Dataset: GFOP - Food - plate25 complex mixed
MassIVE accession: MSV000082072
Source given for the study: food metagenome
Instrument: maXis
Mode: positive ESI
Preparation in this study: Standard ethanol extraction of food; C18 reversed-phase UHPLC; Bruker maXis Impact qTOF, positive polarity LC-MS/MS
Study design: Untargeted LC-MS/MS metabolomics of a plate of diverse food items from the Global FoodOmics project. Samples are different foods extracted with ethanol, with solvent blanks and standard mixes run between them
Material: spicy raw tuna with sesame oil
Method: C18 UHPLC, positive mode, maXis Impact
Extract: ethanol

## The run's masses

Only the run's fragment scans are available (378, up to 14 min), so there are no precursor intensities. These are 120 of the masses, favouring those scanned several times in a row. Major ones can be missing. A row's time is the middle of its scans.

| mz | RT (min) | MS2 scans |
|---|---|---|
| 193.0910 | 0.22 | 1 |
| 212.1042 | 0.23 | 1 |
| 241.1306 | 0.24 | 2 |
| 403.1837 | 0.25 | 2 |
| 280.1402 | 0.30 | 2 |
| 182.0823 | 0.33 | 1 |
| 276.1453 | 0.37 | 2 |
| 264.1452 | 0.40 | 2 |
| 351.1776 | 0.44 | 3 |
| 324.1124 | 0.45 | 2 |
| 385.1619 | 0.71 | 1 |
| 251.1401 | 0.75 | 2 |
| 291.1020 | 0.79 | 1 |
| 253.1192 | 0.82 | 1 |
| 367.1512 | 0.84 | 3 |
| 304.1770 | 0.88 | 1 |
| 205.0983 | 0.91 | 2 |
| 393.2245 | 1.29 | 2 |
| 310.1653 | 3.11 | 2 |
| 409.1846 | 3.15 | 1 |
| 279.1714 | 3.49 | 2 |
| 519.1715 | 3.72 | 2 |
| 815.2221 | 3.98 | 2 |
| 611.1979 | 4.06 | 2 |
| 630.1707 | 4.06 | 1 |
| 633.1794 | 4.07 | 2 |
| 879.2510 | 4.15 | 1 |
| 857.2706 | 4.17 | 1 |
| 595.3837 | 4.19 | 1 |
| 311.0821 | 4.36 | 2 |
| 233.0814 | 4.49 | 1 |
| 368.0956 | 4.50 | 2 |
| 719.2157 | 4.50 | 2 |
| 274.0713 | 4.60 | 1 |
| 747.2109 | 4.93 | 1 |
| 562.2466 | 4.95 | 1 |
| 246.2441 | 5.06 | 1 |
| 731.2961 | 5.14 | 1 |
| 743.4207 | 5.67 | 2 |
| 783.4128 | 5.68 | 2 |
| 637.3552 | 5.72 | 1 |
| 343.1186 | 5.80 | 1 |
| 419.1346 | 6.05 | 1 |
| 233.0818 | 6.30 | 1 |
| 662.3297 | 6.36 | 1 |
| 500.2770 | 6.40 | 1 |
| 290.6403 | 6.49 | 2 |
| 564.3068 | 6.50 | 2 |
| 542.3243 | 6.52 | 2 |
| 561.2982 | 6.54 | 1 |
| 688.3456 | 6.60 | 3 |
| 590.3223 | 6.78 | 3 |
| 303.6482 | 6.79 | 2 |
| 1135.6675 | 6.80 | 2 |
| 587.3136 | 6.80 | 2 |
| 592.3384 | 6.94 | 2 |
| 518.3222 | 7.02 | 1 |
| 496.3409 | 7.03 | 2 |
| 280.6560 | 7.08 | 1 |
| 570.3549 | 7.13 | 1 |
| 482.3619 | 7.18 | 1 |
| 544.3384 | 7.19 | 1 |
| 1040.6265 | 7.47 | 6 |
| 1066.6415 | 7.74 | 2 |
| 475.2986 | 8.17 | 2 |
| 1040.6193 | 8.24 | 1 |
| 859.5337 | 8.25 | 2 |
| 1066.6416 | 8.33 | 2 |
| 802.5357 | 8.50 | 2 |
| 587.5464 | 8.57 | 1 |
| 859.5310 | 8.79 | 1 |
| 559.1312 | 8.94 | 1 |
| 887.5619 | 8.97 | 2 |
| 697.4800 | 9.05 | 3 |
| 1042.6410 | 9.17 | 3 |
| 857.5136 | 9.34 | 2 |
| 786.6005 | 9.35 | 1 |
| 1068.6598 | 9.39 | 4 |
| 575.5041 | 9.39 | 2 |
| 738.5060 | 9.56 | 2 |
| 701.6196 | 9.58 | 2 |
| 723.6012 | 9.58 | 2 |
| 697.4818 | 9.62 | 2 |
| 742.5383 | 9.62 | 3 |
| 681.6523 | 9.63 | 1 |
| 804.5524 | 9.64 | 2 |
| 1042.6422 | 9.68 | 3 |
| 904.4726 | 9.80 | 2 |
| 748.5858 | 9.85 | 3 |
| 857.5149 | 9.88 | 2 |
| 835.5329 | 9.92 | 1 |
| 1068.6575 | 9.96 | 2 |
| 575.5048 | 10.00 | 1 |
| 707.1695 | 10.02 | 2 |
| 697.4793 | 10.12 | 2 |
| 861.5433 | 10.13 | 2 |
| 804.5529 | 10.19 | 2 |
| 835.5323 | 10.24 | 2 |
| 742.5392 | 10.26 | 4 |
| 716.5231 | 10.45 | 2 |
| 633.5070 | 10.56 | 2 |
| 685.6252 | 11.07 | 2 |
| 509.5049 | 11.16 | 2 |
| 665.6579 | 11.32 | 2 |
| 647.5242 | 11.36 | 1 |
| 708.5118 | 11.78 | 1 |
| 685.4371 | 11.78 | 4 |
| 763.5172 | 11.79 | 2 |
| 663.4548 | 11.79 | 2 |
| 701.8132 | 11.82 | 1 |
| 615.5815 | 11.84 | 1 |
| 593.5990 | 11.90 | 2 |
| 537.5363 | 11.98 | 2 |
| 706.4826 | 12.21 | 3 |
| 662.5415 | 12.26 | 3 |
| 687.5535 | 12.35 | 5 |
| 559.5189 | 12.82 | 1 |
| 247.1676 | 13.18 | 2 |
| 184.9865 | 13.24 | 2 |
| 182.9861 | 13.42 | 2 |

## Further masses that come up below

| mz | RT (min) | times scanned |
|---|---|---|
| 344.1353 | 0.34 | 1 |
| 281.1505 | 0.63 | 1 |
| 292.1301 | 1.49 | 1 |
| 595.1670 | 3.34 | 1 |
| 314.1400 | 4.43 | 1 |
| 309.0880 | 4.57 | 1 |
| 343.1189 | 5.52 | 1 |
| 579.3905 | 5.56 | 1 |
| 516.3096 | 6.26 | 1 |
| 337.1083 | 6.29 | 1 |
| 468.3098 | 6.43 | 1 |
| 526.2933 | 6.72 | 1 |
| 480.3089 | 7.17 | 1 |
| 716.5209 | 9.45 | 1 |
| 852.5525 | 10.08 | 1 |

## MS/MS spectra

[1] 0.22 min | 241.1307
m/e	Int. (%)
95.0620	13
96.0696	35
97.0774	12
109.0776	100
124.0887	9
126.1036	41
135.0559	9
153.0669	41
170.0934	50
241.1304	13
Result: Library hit: Anserine; C10H16N4O3; [M+H]+; Cn1cncc1CC(N=C(O)CCN)C(=O)O. No standard was run, so an isomer is possible.
Fragment ions: 97.0774 = C5H9N2+ (piece *Cc1cncn1C) | 109.0776 = C6H9N2+ | 126.1036 = C6H12N3+ | 135.0559 = C7H7N2O+ | 153.0669 = C7H9N2O2+ (piece *C(Cc1cncn1C)C(=O)O) | 170.0934 = C7H12N3O2+ (loss of C3H5NO) | 241.1304 = precursor

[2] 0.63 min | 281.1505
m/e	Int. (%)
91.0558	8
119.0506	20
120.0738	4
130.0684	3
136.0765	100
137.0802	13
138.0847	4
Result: Tyrosyl-Valine, CC(C)C(NC(=O)C(N)Cc1ccc(O)cc1)C(=O)O or a close isomer (C14H20N2O4, [M+H]+). Confidence 0.97. Class: Carboxylic acids and derivatives.
Fragment ions: 91.0558 = C7H7+ | 119.0506 = C8H7O+ | 136.0765 = C8H10NO+

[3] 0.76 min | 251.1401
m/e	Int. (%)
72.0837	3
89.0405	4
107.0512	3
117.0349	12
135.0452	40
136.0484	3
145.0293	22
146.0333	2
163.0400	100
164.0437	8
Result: [M+H]+ of C13H18N2O3, probably Caffeoyl putrescin, NCCCCNC(=O)C=Cc1ccc(O)c(O)c1. Confidence 0.88. Class: Cinnamic acids and derivatives.
Fragment ions: 117.0349 = C8H5O+ | 135.0452 = C8H7O2+ (piece *C=Cc1ccc(O)c(O)c1) | 163.0400 = C9H7O3+ caffeoyl acylium
Ranked candidates for C13H18N2O3 [M+H]+: Caffeoyl putrescin, NCCCCNC(=O)C=Cc1ccc(O)c(O)c1: 0.88 | none of these: 0.12

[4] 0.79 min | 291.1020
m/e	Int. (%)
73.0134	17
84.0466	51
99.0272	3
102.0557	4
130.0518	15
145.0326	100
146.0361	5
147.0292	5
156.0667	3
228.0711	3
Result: [M+H]+ of C11H18N2O5S, probably Glutamyl-S-allylcysteine, C=CCSCC(NC(=O)CCC(N)C(=O)O)C(=O)O. Confidence 0.83. Class: Carboxylic acids and derivatives.
Fragment ions: 145.0326 = C6H9O2S+ (piece *C(CSCC=C)C(=O)O) | 147.0292 = C5H7O5+
Ranked candidates for C11H18N2O5S [M+H]+: Glutamyl-S-allylcysteine, C=CCSCC(NC(=O)CCC(N)C(=O)O)C(=O)O: 0.83 | none of these: 0.17

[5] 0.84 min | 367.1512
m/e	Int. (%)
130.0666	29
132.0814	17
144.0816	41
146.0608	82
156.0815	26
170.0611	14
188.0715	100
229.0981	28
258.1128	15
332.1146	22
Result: C17H22N2O7, seen as [M+H]+. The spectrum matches 1-beta-D-Glucopyranosyl-L-tryptophan, NC(Cc1cn(C2OC(CO)C(O)C(O)C2O)c2ccccc12)C(=O)O (MSI level 2).
Fragment ions: 130.0666 = C9H8N+ indolylmethyl (quinolinium) | 132.0814 = C9H10N+ | 144.0816 = C10H10N+ | 146.0608 = C9H8NO+ | 156.0815 = C11H10N+ | 170.0611 = C11H8NO+ | 188.0715 = C11H10NO2+ | 229.0981 = C13H13N2O2+ | 258.1128 = C15H16NO3+ | 332.1146 = C17H18NO6+ (loss of H2O + NH3)

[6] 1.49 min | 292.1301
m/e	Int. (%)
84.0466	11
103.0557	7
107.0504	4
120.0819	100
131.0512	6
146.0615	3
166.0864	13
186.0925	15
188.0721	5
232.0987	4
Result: Tentatively NC(CO)C(=O)NC(Cc1c[nH]c2ccccc12)C(=O)O or a related isomer (C14H17N3O4, [M+H]+). Confidence 0.60. Class: Carboxylic acids and derivatives. This scan alone may not settle the call.
Fragment ions: 103.0557 = C8H7+ | 120.0819 = C8H10N+ | 166.0864 = C9H12NO2+ | 186.0925 = C12H12NO+ | 188.0721 = C11H10NO2+

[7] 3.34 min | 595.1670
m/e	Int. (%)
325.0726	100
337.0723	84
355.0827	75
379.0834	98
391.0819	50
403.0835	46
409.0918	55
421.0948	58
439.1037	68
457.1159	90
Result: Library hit: Vicenin 2; C27H30O15; [M+H]+; O=c1cc(-c2ccc(O)cc2)oc2c(C3OC(CO)C(O)C(O)C3O)c(O)c(C3OC(CO)C(O)C(O)C3O)c(O)c12. Alternative with the same formula: 5,7-dihydroxy-3-(4-hydroxyphenyl)-6,8-bis[3,4,5-trihydroxy-6-(hydroxymethyl)oxan-2-yl]chromen-4-one (O=c1c(-c2ccc(O)cc2)coc2c(C3OC(CO)C(O)C(O)C3O)c(O)c(C3OC(CO)C(O)C(O)C3O)c(O)c12). Class: Phenylpropanoids and polyketides / Flavonoids.
Fragment ions: 325.0726 = C18H13O6+ | 337.0723 = C19H13O6+ | 355.0827 = C19H15O7+ | 457.1159 = C23H21O10+

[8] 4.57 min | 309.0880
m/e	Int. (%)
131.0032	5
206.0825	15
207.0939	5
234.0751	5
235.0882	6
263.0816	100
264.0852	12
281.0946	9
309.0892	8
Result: [M+H]+ of C17H12N2O4, probably Flazin, O=C(O)c1cc2c([nH]c3ccccc32)c(-c2ccc(CO)o2)n1. Confidence 0.81. Class: Harmala alkaloids.
Fragment ions: 207.0939 = C14H11N2+ | 235.0882 = C15H11N2O+ (loss of C2H2O3) | 263.0816 = C16H11N2O2+ (loss of CH2O2) | 281.0946 = C16H13N2O3+ (loss of CO) | 309.0892 = precursor
Ranked candidates for C17H12N2O4 [M+H]+: Flazin, O=C(O)c1cc2c([nH]c3ccccc32)c(-c2ccc(CO)o2)n1: 0.81 | none of these: 0.19

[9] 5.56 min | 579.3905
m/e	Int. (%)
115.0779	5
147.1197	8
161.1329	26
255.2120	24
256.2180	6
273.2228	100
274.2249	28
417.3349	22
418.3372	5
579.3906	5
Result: [M+H]+ of C33H54O8; probably Timosaponin a1, CC1CCC2(OC1)OC1CC3C4CCC5CC(OC6OC(CO)C(O)C(O)C6O)CCC5(C)C4CCC3(C)C1C2C or a near isomer. Confidence 0.72.
Fragment ions: 161.1329 = C12H17+ | 255.2120 = C19H27+ | 273.2228 = C19H29O+ | 579.3906 = precursor
Ranked candidates: Timosaponin a1, CC1CCC2(OC1)OC1CC3C4CCC5CC(OC6OC(CO)C(O)C(O)C6O)CCC5(C)C4CCC3(C)C1C2C as [M+H]+: 0.20 | Asparagoside B, CC(CCC1(O)OC2CC3C4CCC5CC(O)CCC5(C)C4CCC3(C)C2C1C)COC1OC(CO)C(O)C(O)C1O as [M+H-H2O]+: 0.07 | none of these: 0.73

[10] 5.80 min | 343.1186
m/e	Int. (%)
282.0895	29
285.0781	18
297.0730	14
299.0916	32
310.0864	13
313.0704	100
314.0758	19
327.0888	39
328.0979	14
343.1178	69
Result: [M+H]+, C19H18O6, COc1ccc(-c2cc(=O)c3c(OC)c(OC)c(OC)cc3o2)cc1, Scutellarein tetramethyl ether [level 2] The isomer 7,3',4',5'-tetramethoxyflavone (COc1ccc2c(=O)cc(-c3cc(OC)c(OC)c(OC)c3)oc2c1) fits about as well.
Fragment ions: 282.0895 = C17H14O4+• | 285.0781 = C16H13O5+ (loss of C3H6O) | 299.0916 = C17H15O5+ (loss of C2H4O) | 310.0864 = C18H14O5+• | 327.0888 = C18H15O6+ (loss of CH4) | 328.0979 = C18H16O6+• | 343.1178 = precursor

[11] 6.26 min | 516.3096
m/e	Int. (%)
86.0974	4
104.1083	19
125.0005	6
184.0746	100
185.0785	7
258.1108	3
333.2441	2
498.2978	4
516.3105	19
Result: lysophosphatidylcholine; LPC 18:4; C26H46NO7P; [M+H]+. The chain is known only by its carbons and double bonds.
Fragment ions: 86.0974 = C5H12N+ | 104.1083 = C5H14NO+ | 125.0005 = C2H6O4P+ | 184.0746 = C5H15NO4P+ | 498.2978 = C26H45NO6P+ (loss of H2O) | 516.3105 = precursor

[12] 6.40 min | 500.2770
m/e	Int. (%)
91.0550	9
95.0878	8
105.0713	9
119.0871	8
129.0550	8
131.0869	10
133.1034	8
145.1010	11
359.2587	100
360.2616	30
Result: LPE 20:5, C25H42NO7P, [M+H]+; lysophosphatidylethanolamine by its class-specific fragments. Double-bond position and branching are not determined.
Fragment ions: 91.0550 = C7H7+ | 105.0713 = C8H9+ | 119.0871 = C9H11+ | 129.0550 = C6H9O3+ | 131.0869 = C10H11+ | 359.2587 = C23H35O3+

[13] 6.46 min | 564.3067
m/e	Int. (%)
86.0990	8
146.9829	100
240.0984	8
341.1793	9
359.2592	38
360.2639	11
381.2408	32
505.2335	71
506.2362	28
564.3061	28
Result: Probably LPC 20:5, C28H48NO7P, as [M+Na]+. Confidence 0.83.
Fragment ions: 146.9829 = C2H5NaO4P+ | 505.2335 = C25H39NaO7P+ (loss of C3H9N) | 564.3061 = precursor

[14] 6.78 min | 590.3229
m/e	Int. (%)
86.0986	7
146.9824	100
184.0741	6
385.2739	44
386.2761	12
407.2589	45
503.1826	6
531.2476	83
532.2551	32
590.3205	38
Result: A weak lead: LPC 22:6, C30H50NO7P, [M+Na]+. Confidence 0.67.
Fragment ions: 146.9824 = C2H5NaO4P+ | 590.3205 = precursor

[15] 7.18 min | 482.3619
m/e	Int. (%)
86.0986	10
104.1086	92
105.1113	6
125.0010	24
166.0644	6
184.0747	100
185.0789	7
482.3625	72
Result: Probably LPC O-16:0, C24H52NO6P, as [M+H]+. Confidence 0.74.
Fragment ions: 104.1086 = C5H14NO+ | 125.0010 = C2H6O4P+ | 166.0644 = C5H13NO3P+ | 184.0747 = C5H15NO4P+ | 482.3625 = precursor

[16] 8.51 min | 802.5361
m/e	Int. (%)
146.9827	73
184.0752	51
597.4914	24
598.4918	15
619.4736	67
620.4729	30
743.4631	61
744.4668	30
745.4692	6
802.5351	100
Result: Lipid PC 36:5 (C44H78NO8P, [M+Na]+); chains and positions are not fixed. Confidence 0.97.
Fragment ions: 146.9827 = C2H5NaO4P+ | 743.4631 = C41H69NaO8P+ (loss of C3H9N) | 802.5351 = precursor

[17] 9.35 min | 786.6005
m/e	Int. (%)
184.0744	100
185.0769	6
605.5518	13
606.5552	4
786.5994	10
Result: PC 36:2, C44H84NO8P, [M+H]+; phosphatidylcholine by its class-specific fragments. Only the total of carbons and double bonds is known.
Fragment ions: 184.0744 = C5H15NO4P+ | 605.5518 = C39H73O4+ | 786.5994 = precursor

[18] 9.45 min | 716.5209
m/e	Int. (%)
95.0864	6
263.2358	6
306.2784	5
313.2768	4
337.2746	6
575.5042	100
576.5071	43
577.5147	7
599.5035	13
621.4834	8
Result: Fragments are those of a phosphatidylethanolamine. Mass fits PE 34:2, C39H74NO8P, as [M+H]+. Only the total of carbons and double bonds is known.
Fragment ions: 95.0864 = C7H11+ | 313.2768 = C19H37O3+ | 337.2746 = C21H37O3+ | 575.5042 = C37H67O4+

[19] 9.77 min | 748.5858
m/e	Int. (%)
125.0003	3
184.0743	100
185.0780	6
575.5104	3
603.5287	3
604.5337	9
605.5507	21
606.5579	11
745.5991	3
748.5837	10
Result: Fragments are those of a phosphatidylcholine. Mass fits PC 33:0, C41H82NO8P, as [M+H]+. Only the total of carbons and double bonds is known.
Fragment ions: 184.0743 = C5H15NO4P+ | 604.5337 = C38H70NO4+ | 605.5507 = C39H73O4+ | 748.5837 = precursor

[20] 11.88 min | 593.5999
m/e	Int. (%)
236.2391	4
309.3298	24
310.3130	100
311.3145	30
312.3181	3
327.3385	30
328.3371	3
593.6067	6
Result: Tentatively CCCCCCCCCCCCCCCCCC(=O)NCCNC(=O)CCCCCCCCCCCCCCCCC or a related isomer (C38H76N2O2, [M+H]+). Confidence 0.68. Class: Fatty Acyls.
Fragment ions: 236.2391 = C16H30N+ | 309.3298 = C20H41N2+ | 310.3130 = C20H40NO+ | 327.3385 = C20H43N2O+ | 593.6067 = precursor

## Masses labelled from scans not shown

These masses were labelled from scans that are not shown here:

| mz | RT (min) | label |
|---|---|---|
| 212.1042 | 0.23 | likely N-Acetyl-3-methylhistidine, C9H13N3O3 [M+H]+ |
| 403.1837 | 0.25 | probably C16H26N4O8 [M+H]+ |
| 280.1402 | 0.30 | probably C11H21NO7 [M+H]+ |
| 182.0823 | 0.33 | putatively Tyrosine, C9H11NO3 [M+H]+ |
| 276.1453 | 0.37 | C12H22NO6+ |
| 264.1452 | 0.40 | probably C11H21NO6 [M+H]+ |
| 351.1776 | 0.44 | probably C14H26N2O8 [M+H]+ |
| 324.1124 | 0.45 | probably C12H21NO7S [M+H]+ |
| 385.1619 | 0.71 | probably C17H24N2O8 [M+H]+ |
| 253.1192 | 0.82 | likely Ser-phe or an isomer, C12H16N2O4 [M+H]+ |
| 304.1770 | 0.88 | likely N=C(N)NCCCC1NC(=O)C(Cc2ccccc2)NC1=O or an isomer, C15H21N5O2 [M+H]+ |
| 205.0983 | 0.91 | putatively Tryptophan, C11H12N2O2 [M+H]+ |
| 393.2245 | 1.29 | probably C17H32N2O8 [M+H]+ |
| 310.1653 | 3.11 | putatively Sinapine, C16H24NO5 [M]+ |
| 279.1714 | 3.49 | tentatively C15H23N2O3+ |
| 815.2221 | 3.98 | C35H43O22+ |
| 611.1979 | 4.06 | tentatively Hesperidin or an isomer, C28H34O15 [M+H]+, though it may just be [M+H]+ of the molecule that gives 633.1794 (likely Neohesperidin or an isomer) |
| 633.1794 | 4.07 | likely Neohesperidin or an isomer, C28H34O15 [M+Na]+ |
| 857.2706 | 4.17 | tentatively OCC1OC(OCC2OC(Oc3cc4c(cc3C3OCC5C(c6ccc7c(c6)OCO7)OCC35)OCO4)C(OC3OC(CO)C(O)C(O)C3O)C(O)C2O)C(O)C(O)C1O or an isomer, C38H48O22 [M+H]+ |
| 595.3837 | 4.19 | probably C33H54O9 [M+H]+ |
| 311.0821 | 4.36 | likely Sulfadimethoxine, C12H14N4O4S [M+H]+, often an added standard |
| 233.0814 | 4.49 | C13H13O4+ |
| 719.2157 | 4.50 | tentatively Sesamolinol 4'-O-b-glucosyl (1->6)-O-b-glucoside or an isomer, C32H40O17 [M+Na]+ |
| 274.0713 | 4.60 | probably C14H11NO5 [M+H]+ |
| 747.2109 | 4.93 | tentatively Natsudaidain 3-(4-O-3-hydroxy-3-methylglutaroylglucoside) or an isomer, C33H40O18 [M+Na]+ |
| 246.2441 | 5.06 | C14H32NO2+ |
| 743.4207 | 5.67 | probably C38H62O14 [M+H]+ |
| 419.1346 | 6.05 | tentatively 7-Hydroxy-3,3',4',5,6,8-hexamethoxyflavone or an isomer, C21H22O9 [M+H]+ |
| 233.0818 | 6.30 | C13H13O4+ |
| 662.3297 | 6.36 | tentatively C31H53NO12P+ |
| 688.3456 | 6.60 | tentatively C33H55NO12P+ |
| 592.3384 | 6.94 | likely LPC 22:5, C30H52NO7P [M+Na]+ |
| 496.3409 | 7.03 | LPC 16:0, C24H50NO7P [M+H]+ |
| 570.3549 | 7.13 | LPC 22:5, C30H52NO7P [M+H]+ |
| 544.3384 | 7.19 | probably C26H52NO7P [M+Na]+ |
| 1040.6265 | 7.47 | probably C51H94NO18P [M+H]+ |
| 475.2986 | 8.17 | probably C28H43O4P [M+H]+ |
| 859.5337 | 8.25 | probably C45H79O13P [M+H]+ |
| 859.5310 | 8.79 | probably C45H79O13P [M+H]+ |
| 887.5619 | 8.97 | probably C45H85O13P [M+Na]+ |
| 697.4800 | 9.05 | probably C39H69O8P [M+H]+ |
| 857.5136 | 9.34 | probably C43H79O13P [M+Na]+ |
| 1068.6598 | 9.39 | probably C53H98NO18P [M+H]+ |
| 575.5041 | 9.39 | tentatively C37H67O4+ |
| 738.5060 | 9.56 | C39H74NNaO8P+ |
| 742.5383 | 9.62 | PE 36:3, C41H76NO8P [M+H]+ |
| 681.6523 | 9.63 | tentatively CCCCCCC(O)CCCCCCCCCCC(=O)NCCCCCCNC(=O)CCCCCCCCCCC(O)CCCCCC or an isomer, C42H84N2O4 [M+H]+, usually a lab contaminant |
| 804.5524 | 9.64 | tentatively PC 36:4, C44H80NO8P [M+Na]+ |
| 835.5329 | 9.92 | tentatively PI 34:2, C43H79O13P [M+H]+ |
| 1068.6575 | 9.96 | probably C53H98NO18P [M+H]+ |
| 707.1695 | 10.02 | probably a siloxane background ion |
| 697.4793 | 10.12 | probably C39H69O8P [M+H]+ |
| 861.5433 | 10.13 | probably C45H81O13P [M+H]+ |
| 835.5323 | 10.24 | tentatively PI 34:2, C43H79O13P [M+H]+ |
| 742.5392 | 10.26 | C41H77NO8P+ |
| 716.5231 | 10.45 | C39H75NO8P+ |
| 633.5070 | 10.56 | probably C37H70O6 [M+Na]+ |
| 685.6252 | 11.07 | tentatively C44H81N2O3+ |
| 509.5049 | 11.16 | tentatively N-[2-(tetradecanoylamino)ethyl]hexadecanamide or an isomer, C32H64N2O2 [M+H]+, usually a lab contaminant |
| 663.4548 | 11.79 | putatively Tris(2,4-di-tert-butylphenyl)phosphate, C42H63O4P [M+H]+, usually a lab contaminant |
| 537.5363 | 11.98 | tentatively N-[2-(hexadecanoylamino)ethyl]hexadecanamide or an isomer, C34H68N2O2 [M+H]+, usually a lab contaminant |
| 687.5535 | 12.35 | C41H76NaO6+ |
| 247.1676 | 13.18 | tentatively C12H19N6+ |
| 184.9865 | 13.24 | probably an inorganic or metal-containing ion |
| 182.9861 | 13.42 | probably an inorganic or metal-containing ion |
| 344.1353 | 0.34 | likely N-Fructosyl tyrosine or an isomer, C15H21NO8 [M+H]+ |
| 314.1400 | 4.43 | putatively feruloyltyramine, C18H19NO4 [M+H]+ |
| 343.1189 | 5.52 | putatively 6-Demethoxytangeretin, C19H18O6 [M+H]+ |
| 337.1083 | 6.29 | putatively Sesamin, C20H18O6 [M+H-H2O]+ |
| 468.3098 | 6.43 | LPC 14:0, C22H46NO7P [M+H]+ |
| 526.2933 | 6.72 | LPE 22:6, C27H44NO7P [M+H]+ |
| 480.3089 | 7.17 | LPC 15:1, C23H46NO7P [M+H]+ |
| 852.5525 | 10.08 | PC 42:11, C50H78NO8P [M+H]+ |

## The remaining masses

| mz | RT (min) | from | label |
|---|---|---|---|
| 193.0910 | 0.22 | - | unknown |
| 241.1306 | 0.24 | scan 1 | putatively Anserine, C10H16N4O3 [M+H]+ |
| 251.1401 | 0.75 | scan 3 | likely Caffeoyl putrescin, C13H18N2O3 [M+H]+ |
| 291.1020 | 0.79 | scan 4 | likely Glutamyl-S-allylcysteine, C11H18N2O5S [M+H]+ |
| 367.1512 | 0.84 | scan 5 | putatively 1-beta-D-Glucopyranosyl-L-tryptophan, C17H22N2O7 [M+H]+ |
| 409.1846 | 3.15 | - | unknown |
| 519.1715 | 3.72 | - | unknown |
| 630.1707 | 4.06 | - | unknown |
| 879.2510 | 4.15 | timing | probably [M+Na]+ of the molecule that gives 857.2706 (C38H48O22) |
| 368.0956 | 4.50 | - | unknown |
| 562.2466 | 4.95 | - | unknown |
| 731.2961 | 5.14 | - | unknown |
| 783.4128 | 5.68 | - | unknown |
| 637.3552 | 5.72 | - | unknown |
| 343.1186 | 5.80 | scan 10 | putatively Scutellarein tetramethyl ether or an isomer, C19H18O6 [M+H]+ |
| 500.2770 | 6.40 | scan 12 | LPE 20:5, C25H42NO7P [M+H]+ |
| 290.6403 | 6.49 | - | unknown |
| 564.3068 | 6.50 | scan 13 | likely LPC 20:5, C28H48NO7P [M+Na]+ |
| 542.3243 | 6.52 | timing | probably [M+H]+ of the molecule that gives 564.3068 (likely LPC 20:5) |
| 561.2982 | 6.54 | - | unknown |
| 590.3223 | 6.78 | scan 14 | tentatively LPC 22:6, C30H50NO7P [M+Na]+ |
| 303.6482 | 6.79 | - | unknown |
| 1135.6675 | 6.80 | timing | probably [2M+H]+ of the molecule that gives 590.3223 (tentatively LPC 22:6) |
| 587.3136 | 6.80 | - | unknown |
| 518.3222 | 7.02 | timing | probably [M+Na]+ of the molecule that gives 496.3409 (LPC 16:0) |
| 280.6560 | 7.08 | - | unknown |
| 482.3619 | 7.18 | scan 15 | likely LPC O-16:0, C24H52NO6P [M+H]+ |
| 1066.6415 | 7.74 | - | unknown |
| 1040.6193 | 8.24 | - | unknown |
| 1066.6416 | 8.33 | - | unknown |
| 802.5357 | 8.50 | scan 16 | PC 36:5, C44H78NO8P [M+Na]+ |
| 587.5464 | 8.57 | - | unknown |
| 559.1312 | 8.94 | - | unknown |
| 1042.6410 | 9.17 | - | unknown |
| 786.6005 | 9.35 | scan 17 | PC 36:2, C44H84NO8P [M+H]+ |
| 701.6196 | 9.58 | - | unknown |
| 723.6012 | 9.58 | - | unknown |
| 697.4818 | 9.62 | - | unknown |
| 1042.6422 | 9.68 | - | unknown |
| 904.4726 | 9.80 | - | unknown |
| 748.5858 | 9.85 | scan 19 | PC 33:0, C41H82NO8P [M+H]+ |
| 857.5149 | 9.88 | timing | probably [M+Na]+ of the molecule that gives 835.5329 (tentatively PI 34:2) |
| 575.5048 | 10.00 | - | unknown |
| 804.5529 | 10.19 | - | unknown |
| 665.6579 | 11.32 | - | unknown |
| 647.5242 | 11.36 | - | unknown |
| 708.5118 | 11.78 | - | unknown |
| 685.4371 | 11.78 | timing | probably [M+Na]+ of the molecule that gives 663.4548 (putatively Tris(2,4-di-tert-butylphenyl)phosphate), usually a lab contaminant |
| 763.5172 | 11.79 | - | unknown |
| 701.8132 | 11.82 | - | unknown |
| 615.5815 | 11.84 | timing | probably [M+Na]+ of the molecule that gives 593.5990 (C38H76N2O2), usually a lab contaminant |
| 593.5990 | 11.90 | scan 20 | tentatively CCCCCCCCCCCCCCCCCC(=O)NCCNC(=O)CCCCCCCCCCCCCCCCC or an isomer, C38H76N2O2 [M+H]+, usually a lab contaminant |
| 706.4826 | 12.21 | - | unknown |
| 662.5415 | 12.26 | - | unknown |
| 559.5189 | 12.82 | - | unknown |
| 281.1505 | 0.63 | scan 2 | Tyrosyl-Valine or an isomer, C14H20N2O4 [M+H]+ |
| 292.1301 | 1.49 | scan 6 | tentatively NC(CO)C(=O)NC(Cc1c[nH]c2ccccc12)C(=O)O or an isomer, C14H17N3O4 [M+H]+ |
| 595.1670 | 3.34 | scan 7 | putatively Vicenin 2 or an isomer, C27H30O15 [M+H]+ |
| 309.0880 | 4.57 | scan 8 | likely Flazin, C17H12N2O4 [M+H]+ |
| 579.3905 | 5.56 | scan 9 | likely Timosaponin a1 or an isomer, C33H54O8 [M+H]+ |
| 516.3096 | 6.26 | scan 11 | LPC 18:4, C26H46NO7P [M+H]+ |
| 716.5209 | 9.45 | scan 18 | PE 34:2, C39H74NO8P [M+H]+ |

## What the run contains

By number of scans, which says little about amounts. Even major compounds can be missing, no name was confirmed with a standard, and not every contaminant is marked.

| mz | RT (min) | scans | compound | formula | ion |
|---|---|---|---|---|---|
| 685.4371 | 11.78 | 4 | putatively Tris(2,4-di-tert-butylphenyl)phosphate, usually a lab contaminant | C42H63O4P | probably [M+Na]+ |
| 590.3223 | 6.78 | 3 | tentatively LPC 22:6 | C30H50NO7P | [M+Na]+ |
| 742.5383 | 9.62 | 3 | PE 36:3 | C41H76NO8P | [M+H]+ |
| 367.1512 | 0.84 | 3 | putatively 1-beta-D-Glucopyranosyl-L-tryptophan | C17H22N2O7 | [M+H]+ |
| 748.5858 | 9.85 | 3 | PC 33:0 | C41H82NO8P | [M+H]+ |
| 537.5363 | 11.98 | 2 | tentatively N-[2-(hexadecanoylamino)ethyl]hexadecanamide or an isomer, usually a lab contaminant | C34H68N2O2 | [M+H]+ |
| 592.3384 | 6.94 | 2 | likely LPC 22:5 | C30H52NO7P | [M+Na]+ |
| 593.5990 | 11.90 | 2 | tentatively CCCCCCCCCCCCCCCCCC(=O)NCCNC(=O)CCCCCCCCCCCCCCCCC or an isomer, usually a lab contaminant | C38H76N2O2 | [M+H]+ |
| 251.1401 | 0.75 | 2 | likely Caffeoyl putrescin | C13H18N2O3 | [M+H]+ |
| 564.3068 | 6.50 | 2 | likely LPC 20:5 | C28H48NO7P | [M+Na]+ |
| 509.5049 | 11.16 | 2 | tentatively N-[2-(tetradecanoylamino)ethyl]hexadecanamide or an isomer, usually a lab contaminant | C32H64N2O2 | [M+H]+ |
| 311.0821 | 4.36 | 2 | likely Sulfadimethoxine, often an added standard | C12H14N4O4S | [M+H]+ |
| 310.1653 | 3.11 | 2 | putatively Sinapine | C16H24NO5 | [M]+ |
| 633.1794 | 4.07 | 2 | likely Neohesperidin or an isomer | C28H34O15 | [M+Na]+ |
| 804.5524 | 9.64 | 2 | tentatively PC 36:4 | C44H80NO8P | [M+Na]+ |
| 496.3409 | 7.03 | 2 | LPC 16:0 | C24H50NO7P | [M+H]+ |
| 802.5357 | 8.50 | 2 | PC 36:5 | C44H78NO8P | [M+Na]+ |
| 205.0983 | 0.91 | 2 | putatively Tryptophan | C11H12N2O2 | [M+H]+ |
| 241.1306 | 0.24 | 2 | putatively Anserine | C10H16N4O3 | [M+H]+ |
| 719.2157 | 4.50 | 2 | tentatively Sesamolinol 4'-O-b-glucosyl (1->6)-O-b-glucoside or an isomer | C32H40O17 | [M+Na]+ |
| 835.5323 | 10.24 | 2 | tentatively PI 34:2 | C43H79O13P | [M+H]+ |
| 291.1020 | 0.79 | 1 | likely Glutamyl-S-allylcysteine | C11H18N2O5S | [M+H]+ |
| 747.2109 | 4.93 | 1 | tentatively Natsudaidain 3-(4-O-3-hydroxy-3-methylglutaroylglucoside) or an isomer | C33H40O18 | [M+Na]+ |
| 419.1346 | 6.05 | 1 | tentatively 7-Hydroxy-3,3',4',5,6,8-hexamethoxyflavone or an isomer | C21H22O9 | [M+H]+ |
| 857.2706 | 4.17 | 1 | tentatively OCC1OC(OCC2OC(Oc3cc4c(cc3C3OCC5C(c6ccc7c(c6)OCO7)OCC35)OCO4)C(OC3OC(CO)C(O)C(O)C3O)C(O)C2O)C(O)C(O)C1O or an isomer | C38H48O22 | [M+H]+ |
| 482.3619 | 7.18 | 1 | likely LPC O-16:0 | C24H52NO6P | [M+H]+ |
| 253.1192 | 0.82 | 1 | likely Ser-phe or an isomer | C12H16N2O4 | [M+H]+ |
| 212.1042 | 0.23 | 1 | likely N-Acetyl-3-methylhistidine | C9H13N3O3 | [M+H]+ |
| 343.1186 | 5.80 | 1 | putatively Scutellarein tetramethyl ether or an isomer | C19H18O6 | [M+H]+ |
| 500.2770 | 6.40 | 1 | LPE 20:5 | C25H42NO7P | [M+H]+ |
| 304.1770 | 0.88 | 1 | likely N=C(N)NCCCC1NC(=O)C(Cc2ccccc2)NC1=O or an isomer | C15H21N5O2 | [M+H]+ |
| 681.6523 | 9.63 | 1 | tentatively CCCCCCC(O)CCCCCCCCCCC(=O)NCCCCCCNC(=O)CCCCCCCCCCC(O)CCCCCC or an isomer, usually a lab contaminant | C42H84N2O4 | [M+H]+ |
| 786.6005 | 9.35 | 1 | PC 36:2 | C44H84NO8P | [M+H]+ |
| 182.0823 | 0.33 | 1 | putatively Tyrosine | C9H11NO3 | [M+H]+ |
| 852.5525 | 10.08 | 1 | PC 42:11 | C50H78NO8P | [M+H]+ |
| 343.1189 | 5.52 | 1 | putatively 6-Demethoxytangeretin | C19H18O6 | [M+H]+ |
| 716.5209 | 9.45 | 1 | PE 34:2 | C39H74NO8P | [M+H]+ |
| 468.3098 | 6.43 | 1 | LPC 14:0 | C22H46NO7P | [M+H]+ |
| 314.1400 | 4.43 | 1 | putatively feruloyltyramine | C18H19NO4 | [M+H]+ |
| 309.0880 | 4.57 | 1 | likely Flazin | C17H12N2O4 | [M+H]+ |
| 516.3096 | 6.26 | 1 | LPC 18:4 | C26H46NO7P | [M+H]+ |
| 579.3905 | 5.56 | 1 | likely Timosaponin a1 or an isomer | C33H54O8 | [M+H]+ |
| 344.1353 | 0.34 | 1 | likely N-Fructosyl tyrosine or an isomer | C15H21NO8 | [M+H]+ |
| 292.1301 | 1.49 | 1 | tentatively NC(CO)C(=O)NC(Cc1c[nH]c2ccccc12)C(=O)O or an isomer | C14H17N3O4 | [M+H]+ |
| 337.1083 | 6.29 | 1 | putatively Sesamin | C20H18O6 | [M+H-H2O]+ |
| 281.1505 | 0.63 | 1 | Tyrosyl-Valine or an isomer | C14H20N2O4 | [M+H]+ |
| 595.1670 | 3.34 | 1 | putatively Vicenin 2 or an isomer | C27H30O15 | [M+H]+ |
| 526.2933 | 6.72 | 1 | LPE 22:6 | C27H44NO7P | [M+H]+ |
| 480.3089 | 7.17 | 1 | LPC 15:1 | C23H46NO7P | [M+H]+ |